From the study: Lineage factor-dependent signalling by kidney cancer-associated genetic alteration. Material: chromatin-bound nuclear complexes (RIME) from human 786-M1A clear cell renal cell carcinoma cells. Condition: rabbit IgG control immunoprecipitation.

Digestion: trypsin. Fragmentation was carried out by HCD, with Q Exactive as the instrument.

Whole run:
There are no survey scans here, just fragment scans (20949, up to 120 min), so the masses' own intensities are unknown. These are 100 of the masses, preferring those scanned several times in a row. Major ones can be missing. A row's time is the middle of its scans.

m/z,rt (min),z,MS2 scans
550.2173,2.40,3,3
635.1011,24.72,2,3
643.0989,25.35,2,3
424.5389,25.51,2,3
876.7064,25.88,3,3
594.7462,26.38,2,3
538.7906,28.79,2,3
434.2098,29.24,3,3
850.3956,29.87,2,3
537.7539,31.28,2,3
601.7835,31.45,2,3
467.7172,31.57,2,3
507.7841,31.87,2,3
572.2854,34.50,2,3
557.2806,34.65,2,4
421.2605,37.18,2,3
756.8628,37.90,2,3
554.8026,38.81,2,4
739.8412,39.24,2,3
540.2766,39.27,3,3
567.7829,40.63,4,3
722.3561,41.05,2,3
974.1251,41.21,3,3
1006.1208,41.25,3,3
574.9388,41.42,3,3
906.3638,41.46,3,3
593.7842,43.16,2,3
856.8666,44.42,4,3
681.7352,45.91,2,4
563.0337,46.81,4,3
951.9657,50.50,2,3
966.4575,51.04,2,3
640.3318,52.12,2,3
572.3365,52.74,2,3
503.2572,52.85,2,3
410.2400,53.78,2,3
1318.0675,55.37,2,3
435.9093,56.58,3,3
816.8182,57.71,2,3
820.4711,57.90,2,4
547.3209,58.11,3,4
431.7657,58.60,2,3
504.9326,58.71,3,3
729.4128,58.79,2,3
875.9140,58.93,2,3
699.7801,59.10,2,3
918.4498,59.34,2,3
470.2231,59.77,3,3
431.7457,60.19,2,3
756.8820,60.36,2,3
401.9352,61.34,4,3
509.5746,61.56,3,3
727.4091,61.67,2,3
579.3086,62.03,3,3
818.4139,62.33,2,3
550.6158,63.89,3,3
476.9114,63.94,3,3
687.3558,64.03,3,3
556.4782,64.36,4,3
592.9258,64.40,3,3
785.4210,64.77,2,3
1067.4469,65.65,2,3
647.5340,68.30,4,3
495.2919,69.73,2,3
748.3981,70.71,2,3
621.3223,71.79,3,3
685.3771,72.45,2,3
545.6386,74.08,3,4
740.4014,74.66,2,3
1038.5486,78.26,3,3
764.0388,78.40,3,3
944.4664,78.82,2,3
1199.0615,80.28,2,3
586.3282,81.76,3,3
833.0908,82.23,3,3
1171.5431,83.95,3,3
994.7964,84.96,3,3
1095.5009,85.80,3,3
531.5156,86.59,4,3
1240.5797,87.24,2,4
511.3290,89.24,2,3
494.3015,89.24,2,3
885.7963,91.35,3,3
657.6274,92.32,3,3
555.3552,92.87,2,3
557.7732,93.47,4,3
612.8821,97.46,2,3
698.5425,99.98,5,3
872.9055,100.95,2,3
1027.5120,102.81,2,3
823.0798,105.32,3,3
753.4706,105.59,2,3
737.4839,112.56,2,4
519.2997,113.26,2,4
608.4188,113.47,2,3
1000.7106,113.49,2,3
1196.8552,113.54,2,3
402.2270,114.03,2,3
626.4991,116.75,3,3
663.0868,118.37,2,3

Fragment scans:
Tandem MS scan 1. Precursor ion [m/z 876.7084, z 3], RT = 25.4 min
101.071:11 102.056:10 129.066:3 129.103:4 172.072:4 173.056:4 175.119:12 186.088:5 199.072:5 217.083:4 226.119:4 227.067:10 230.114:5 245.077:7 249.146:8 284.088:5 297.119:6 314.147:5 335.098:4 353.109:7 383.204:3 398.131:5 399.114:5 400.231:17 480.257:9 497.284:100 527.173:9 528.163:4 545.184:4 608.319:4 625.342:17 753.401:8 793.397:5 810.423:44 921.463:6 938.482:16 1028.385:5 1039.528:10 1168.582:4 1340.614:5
Assigned peaks:
- y1, 175.119
- y3, 400.231
- y4, 497.284
- y4²⁺, 249.146
- y5, 625.342
- y6, 753.401
- y7, 810.423
- y8, 938.482
- y9, 1039.528
- y10, 1168.582
- y12, 1340.614
- b2, 245.077
- b5, 545.184
- y3-NH3, 383.204
- y4-NH3, 480.257
- y5-NH3, 608.319
- y7-NH3, 793.397
- y8-NH3, 921.463
- b2-H2O, 227.067
- b3-H2O, 284.088
- b4-H2O, 398.131
- b4-NH3, 399.114
- b5-H2O, 527.173
- b5-NH3, 528.163
- b9-H2O, 1028.385
- a1, 102.056
- a2, 217.083
- int. GN, 172.072
- int. DG, 173.056
- int. QG, 186.088
- int. QP, 226.119
- int. TQ, 230.114
- int. QGQ, 314.147
- Imm-Q, 101.071
Proposed sequence: EDGNEEDKENQGDETQGQQPPQR
P(correct): 0.99

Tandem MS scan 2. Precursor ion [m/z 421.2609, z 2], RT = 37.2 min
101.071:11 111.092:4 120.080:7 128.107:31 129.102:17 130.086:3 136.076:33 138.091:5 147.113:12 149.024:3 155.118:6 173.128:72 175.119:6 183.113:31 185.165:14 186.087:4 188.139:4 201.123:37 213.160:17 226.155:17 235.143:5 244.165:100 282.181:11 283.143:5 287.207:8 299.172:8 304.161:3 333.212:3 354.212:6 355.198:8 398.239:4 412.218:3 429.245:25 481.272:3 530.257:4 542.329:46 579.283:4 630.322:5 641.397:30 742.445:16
Assigned peaks:
- y1, 147.113
- y2, 244.165
- y4, 429.245
- y5, 542.329
- y6, 641.397
- y7, 742.445
- b2, 201.123
- y1-H2O, 129.102
- y1-NH3, 130.086
- y2-H2O, 226.155
- y3-H2O, 354.212
- y3-NH3, 355.198
- y4-NH3, 412.218
- b2-H2O, 183.113
- b3-H2O, 282.181
- a2, 173.128
- int. VL-CO, 185.165
- int. GQ, 186.087
- int. VL, 213.160
- int. LGQ, 299.172
- int. VLGQ, 398.239
- Imm-Q, 101.071
Proposed sequence: VTVLGQPK
P(correct): 0.99

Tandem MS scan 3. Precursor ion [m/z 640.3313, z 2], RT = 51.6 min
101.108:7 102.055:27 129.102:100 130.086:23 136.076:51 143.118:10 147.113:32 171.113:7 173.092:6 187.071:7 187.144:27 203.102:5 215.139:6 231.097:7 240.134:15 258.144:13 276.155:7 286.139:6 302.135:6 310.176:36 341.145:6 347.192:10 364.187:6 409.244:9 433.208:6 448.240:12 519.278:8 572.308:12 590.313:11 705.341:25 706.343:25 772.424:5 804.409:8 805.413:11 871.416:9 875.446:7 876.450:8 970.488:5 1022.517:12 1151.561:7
Assigned peaks:
- y1, 147.113
- y2, 310.176
- y3, 409.244
- y4, 572.308
- y6, 772.424
- y8, 1022.517
- y9, 1151.561
- b2, 258.144
- b7, 871.416
- b8, 970.488
- y1-H2O, 129.102
- y1-NH3, 130.086
- b2-H2O, 240.134
- a1, 101.108
- int. YSI, 364.187
- Imm-E, 102.055
- Imm-Y, 136.076
Proposed sequence: KESYSIYVYK
P(correct): 0.99

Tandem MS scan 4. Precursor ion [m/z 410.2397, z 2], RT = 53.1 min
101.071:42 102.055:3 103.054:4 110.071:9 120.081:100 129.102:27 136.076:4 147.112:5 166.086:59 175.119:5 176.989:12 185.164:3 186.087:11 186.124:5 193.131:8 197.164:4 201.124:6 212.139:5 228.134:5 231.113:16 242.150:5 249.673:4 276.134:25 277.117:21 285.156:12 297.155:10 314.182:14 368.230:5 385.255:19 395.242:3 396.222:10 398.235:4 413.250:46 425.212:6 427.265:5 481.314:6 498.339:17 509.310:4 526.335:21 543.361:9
Assigned peaks:
- y1, 166.086
- b2, 186.124
- b3, 314.182
- b4, 413.250
- b5, 526.335
- y2-H2O, 276.134
- y2-NH3, 277.117
- b3-NH3, 297.155
- b4-H2O, 395.242
- b4-NH3, 396.222
- b5-NH3, 509.310
- a4, 385.255
- a5, 498.339
- int. GQ, 186.087
- int. QV, 228.134
- int. IQ, 242.150
- int. GQV, 285.156
- Imm-Q, 101.071
- Imm-F, 120.081
Proposed sequence: KGQVIQF
P(correct): 0.99

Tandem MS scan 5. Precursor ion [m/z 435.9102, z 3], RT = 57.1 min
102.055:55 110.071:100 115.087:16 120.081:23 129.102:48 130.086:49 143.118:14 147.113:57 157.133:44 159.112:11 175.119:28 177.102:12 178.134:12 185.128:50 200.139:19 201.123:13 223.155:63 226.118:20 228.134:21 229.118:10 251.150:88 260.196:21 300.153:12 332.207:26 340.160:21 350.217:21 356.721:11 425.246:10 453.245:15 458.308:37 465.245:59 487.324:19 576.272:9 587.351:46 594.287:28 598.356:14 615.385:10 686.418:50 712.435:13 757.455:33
Assigned peaks:
- y1, 147.113
- y2, 260.196
- y4, 487.324
- y5, 615.385
- y6, 712.435
- y6²⁺, 356.721
- b2, 251.150
- b3, 350.217
- b4, 465.245
- b5, 594.287
- y1-H2O, 129.102
- y1-NH3, 130.086
- y5-NH3, 598.356
- b3-H2O, 332.207
- b5-H2O, 576.272
- a2, 223.155
- int. NL-CO, 200.139
- int. PQ, 226.118
- int. NL, 228.134
- int. PQN, 340.160
- int. PQNL, 453.245
- Imm-E, 102.055
- Imm-H, 110.071
Proposed sequence: HLVDEPQNLIK
P(correct): 0.99

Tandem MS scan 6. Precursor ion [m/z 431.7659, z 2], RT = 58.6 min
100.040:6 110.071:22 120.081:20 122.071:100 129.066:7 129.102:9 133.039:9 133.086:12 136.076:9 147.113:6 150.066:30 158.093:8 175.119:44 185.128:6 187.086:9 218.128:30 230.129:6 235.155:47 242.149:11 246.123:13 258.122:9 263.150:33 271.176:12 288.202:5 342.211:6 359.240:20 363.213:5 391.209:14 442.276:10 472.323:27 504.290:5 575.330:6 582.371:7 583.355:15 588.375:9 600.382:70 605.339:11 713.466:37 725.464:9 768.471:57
Assigned peaks:
- y1, 175.119
- y2, 288.202
- y3, 359.240
- y4, 472.323
- b3, 391.209
- b4, 504.290
- b5, 575.330
- y1-NH3, 158.093
- y2-NH3, 271.176
- y3-NH3, 342.211
- a3, 363.213
- Imm-F, 120.081
Proposed sequence: SRFLALR
P(correct): 0.90

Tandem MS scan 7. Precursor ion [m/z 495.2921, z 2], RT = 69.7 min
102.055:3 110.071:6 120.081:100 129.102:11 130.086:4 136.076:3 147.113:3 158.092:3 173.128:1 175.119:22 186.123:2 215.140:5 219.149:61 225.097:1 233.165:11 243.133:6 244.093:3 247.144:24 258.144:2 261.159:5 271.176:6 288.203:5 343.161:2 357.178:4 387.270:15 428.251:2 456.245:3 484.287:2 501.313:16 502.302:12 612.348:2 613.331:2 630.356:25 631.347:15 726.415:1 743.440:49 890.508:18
Assigned peaks:
- y1, 175.119
- y2, 288.203
- y3, 387.270
- y4, 501.313
- y5, 630.356
- y6, 743.440
- y7, 890.508
- b2, 247.144
- y1-NH3, 158.092
- y2-NH3, 271.176
- y4-NH3, 484.287
- y5-H2O, 612.348
- y5-NH3, 613.331
- y6-NH3, 726.415
- a2, 219.149
- int. LE-CO, 215.140
- int. FL-CO, 233.165
- int. LE, 243.133
- int. EN, 244.093
- int. FL, 261.159
- int. ENV, 343.161
- int. LEN, 357.178
- int. LENV, 456.245
- Imm-E, 102.055
- Imm-F, 120.081
Proposed sequence: VFLENVIR
P(correct): 0.99

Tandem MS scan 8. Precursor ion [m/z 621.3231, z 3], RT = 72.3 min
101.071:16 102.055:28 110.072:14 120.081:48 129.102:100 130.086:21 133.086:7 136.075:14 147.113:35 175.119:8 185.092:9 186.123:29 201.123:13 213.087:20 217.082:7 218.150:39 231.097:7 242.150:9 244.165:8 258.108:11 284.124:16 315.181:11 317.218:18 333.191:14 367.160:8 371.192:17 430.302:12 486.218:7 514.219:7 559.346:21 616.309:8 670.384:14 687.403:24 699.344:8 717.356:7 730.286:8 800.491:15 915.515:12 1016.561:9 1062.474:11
Assigned peaks:
- y1, 147.113
- y2, 218.150
- y3, 317.218
- y4, 430.302
- y5, 559.346
- y6, 687.403
- y7, 800.491
- y8, 915.515
- y9, 1016.561
- b2, 186.123
- b3, 333.191
- b6, 616.309
- b7, 717.356
- b10, 1062.474
- y1-H2O, 129.102
- y1-NH3, 130.086
- y2-NH3, 201.123
- b3-H2O, 315.181
- b7-H2O, 699.344
- int. PD-CO, 185.092
- int. PD, 213.087
- int. TD, 217.082
- int. TE, 231.097
- int. LQ, 242.150
- int. QE, 258.108
- int. PDA, 284.124
- int. LQE, 371.192
- int. DLQE, 486.218
- Imm-Q, 101.071
- Imm-E, 102.055
- Imm-F, 120.081
Proposed sequence: GKFPDATETDLQELVAK
P(correct): 0.99

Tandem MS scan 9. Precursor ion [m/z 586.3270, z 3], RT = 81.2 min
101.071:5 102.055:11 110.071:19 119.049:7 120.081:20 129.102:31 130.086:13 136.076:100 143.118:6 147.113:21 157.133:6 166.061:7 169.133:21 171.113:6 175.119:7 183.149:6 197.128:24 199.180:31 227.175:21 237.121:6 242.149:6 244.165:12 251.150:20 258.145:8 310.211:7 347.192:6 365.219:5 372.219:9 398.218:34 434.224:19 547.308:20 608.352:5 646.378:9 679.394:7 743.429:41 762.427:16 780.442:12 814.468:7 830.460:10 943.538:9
Assigned peaks:
- y1, 147.113
- y3, 347.192
- y4, 434.224
- y5, 547.308
- y6, 646.378
- y7, 743.429
- y7²⁺, 372.219
- y8, 814.468
- b2, 251.150
- b3, 398.218
- b5, 608.352
- b6, 679.394
- b7, 780.442
- y1-H2O, 129.102
- y1-NH3, 130.086
- y2-H2O, 258.145
- b7-H2O, 762.427
- int. PV-CO, 169.133
- int. PV, 197.128
- int. PVI, 310.211
- Imm-E, 102.055
- Imm-H, 110.071
- Imm-F, 120.081
- Imm-Y, 136.076
Proposed sequence: IHFPLATYAPVISAEK
P(correct): 0.99

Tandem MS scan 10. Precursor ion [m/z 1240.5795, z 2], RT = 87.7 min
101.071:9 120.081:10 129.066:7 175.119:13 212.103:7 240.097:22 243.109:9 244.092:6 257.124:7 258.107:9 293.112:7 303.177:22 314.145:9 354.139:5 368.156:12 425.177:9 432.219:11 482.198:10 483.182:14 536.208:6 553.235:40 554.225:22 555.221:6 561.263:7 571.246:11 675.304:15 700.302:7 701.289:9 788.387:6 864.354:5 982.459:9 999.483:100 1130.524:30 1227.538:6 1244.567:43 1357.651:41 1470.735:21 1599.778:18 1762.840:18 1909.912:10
Assigned peaks:
- y1, 175.119
- y2, 303.177
- y3, 432.219
- y4, 561.263
- y5, 675.304
- y6, 788.387
- y8, 999.483
- y9, 1130.524
- y10, 1244.567
- y11, 1357.651
- y12, 1470.735
- y13, 1599.778
- y14, 1762.840
- y15, 1909.912
- b2, 258.107
- b5, 571.246
- y8-NH3, 982.459
- y10-NH3, 1227.538
- b2-H2O, 240.097
- b3-H2O, 368.156
- b4-H2O, 482.198
- b4-NH3, 483.182
- b5-H2O, 553.235
- b5-NH3, 554.225
- b6-H2O, 700.302
- b6-NH3, 701.289
- b7-NH3, 864.354
- int. PN, 212.103
- int. QN, 243.109
- int. NE, 244.092
- int. QQ, 257.124
- int. YE, 293.112
- int. QNA, 314.145
- Imm-Q, 101.071
- Imm-F, 120.081
Proposed sequence: EQQNAFYEILNMPNLNEEQR
P(correct): 0.99

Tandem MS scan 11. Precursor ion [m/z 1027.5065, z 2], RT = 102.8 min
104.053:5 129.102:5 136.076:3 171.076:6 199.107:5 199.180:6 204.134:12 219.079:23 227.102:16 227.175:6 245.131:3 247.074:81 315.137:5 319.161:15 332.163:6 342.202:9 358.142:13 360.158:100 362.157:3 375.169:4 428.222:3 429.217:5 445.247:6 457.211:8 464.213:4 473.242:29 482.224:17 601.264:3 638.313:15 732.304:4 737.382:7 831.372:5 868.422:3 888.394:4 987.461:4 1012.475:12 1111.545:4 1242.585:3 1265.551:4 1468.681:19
Assigned peaks:
- y2, 204.134
- y3, 319.161
- y4, 482.224
- y6, 638.313
- y7, 737.382
- y8, 868.422
- y10, 1012.475
- y11, 1111.545
- y12, 1242.585
- y14, 1468.681
- b2, 247.074
- b3, 360.158
- b4, 473.242
- y1-H2O, 129.102
- y4-H2O, 464.213
- a2, 219.079
- a3, 332.163
- a4, 445.247
- int. PE-CO, 199.107
- int. II-CO, 199.180
- int. PE, 227.102
- int. II, 227.175
- int. MI, 245.131
- int. PEM, 358.142
- int. MVGS, 375.169
- int. PEMV, 457.211
- int. PEMVGS, 601.264
- Imm-M, 104.053
- Imm-Y, 136.076
Proposed sequence: DMIILPEMVGSMVGVYN[+0.9840]GK
P(correct): 0.99

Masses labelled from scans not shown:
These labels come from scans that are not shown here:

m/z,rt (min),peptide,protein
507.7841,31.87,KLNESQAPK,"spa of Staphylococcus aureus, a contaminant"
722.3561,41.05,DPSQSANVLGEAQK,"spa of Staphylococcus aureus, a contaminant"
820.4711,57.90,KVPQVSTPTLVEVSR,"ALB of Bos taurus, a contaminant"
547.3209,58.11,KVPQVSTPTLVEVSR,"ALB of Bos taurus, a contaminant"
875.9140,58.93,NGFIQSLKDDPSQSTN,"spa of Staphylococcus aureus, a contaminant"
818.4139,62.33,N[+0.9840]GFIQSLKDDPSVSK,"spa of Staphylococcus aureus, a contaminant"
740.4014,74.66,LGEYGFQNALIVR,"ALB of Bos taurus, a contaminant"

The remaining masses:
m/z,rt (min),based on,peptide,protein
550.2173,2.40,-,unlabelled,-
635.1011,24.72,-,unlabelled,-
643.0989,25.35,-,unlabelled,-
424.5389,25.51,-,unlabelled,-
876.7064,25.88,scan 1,EDGNEEDKENQGDETQGQQPPQR,YBX1
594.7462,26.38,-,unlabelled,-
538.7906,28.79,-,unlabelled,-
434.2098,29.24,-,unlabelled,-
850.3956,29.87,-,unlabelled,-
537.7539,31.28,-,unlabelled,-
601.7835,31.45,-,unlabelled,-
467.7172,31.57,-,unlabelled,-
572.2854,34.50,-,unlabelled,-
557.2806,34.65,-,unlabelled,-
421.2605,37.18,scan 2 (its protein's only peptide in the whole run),VTVLGQPK,Immunoglobulin lambda-1 light chain (P0DOX8) (or a close relative) (rests on one peptide)
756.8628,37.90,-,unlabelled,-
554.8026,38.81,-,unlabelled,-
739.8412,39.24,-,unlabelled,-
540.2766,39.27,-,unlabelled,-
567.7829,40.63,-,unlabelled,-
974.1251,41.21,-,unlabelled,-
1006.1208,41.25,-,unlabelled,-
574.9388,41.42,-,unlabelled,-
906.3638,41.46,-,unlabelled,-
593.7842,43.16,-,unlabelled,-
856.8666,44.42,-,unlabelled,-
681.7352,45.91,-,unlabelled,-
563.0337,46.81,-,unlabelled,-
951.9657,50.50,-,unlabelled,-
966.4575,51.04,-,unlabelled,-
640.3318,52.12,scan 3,KESYSIYVYK,H2BC11 (or a close relative)
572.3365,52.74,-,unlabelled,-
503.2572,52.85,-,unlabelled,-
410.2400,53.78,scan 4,KGQVIQF,RPL36A (or a close relative)
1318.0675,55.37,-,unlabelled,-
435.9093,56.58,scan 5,HLVDEPQNLIK,"ALB of Bos taurus, a contaminant"
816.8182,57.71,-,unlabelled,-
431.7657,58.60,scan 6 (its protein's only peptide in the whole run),SRFLALR,MYCL (or a close relative) (rests on one peptide)
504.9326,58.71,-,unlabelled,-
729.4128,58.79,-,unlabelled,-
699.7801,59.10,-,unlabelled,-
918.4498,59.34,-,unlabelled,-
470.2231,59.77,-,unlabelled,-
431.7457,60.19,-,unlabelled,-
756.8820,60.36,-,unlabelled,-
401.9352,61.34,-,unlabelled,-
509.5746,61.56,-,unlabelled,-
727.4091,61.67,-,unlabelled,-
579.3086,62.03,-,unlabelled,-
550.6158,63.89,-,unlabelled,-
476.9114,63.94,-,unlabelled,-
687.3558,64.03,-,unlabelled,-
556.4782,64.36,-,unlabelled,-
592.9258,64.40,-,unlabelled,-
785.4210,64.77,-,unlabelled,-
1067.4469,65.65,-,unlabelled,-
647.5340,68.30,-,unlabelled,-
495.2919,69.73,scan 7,VFLENVIR,H4C1
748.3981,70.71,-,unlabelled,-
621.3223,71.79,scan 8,GKFPDATETDLQELVAK,"GC of Bos taurus, a contaminant"
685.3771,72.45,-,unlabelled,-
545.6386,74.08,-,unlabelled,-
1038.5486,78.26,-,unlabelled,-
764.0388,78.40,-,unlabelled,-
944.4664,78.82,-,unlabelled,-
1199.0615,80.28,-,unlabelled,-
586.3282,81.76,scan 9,IHFPLATYAPVISAEK,TUBA1B (or a close relative)
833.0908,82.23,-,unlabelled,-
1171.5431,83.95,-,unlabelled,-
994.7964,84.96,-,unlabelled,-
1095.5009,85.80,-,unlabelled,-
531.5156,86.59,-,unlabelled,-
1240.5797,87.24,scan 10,EQQNAFYEILNMPNLNEEQR,"spa of Staphylococcus aureus, a contaminant"
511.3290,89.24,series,"probably a PEG-type polymer or detergent, in a series with steps of C2H4O",-
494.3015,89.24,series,"probably a PEG-type polymer or detergent, in a series with steps of C2H4O",-
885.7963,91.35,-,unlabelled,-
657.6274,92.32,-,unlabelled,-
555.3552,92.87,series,"probably a PEG-type polymer or detergent, in a series with steps of C2H4O",-
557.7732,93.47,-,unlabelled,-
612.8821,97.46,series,"probably a PEG-type polymer or detergent, in a series with steps of C2H4O",-
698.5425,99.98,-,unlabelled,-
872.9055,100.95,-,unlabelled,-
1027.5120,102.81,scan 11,DMIILPEMVGSMVGVYN[+0.9840]GK,RPS15
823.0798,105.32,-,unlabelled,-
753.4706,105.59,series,"probably a PEG-type polymer or detergent, in a series with steps of C2H4O",-
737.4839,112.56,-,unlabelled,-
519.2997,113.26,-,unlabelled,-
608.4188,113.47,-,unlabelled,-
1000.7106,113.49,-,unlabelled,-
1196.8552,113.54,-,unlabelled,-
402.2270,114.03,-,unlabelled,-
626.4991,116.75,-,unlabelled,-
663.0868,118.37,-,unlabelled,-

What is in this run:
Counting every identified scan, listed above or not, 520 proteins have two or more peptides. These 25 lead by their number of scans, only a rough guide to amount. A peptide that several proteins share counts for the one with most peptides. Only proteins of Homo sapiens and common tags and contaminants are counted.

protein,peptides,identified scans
"Immunoglobulin G-binding protein A (spa, P38507, Staphylococcus aureus), a common contaminant",100,386
"Albumin (ALB, P02769, Bos taurus), a common contaminant",61,271
"Immunoglobulin G-binding protein G (spg, P06654, Streptococcus sp.), a common contaminant",39,139
"Keratin, type II cytoskeletal 1 (KRT1, P04264), a common contaminant",41,91
"Vimentin (VIM, P08670)",41,88
"Myosin-9 (MYH9, P35579)",72,86
"Filamin-A (FLNA, P21333)",60,71
"Keratin, type I cytoskeletal 9 (KRT9, P35527), a common contaminant",37,71
"Keratin, type I cytoskeletal 10 (KRT10, P13645), a common contaminant",36,69
"Neuroblast differentiation-associated protein AHNAK (AHNAK, Q09666)",63,65
"Actin, cytoplasmic 2 (ACTG1, P63261) (or a close relative)",27,52
"Plectin (PLEC, Q15149)",48,48
"Keratin, type II cytoskeletal 2 epidermal (KRT2, P35908), a common contaminant",33,46
"Heat shock protein HSP 90-beta (HSP90AB1, P08238)",29,37
"Filamin-C (FLNC, Q14315)",30,33
"Spectrin alpha chain, non-erythrocytic 1 (SPTAN1, Q13813)",32,32
"Tubulin beta-4B chain (TUBB4B, P68371)",14,29
"Histone H4 (H4C1, P62805)",12,29
"Alpha-actinin-4 (ACTN4, O43707)",27,27
"Filamin-B (FLNB, O75369)",26,27
"Prelamin-A/C (LMNA, P02545)",25,27
"Elongation factor 1-alpha 1 (EEF1A1, P68104) (or a close relative)",15,27
"Ras GTPase-activating-like protein IQGAP1 (IQGAP1, P46940)",23,26
"Heat shock cognate 71 kDa protein (HSPA8, P11142)",20,26
"Spectrin beta chain, non-erythrocytic 1 (SPTBN1, Q01082)",25,25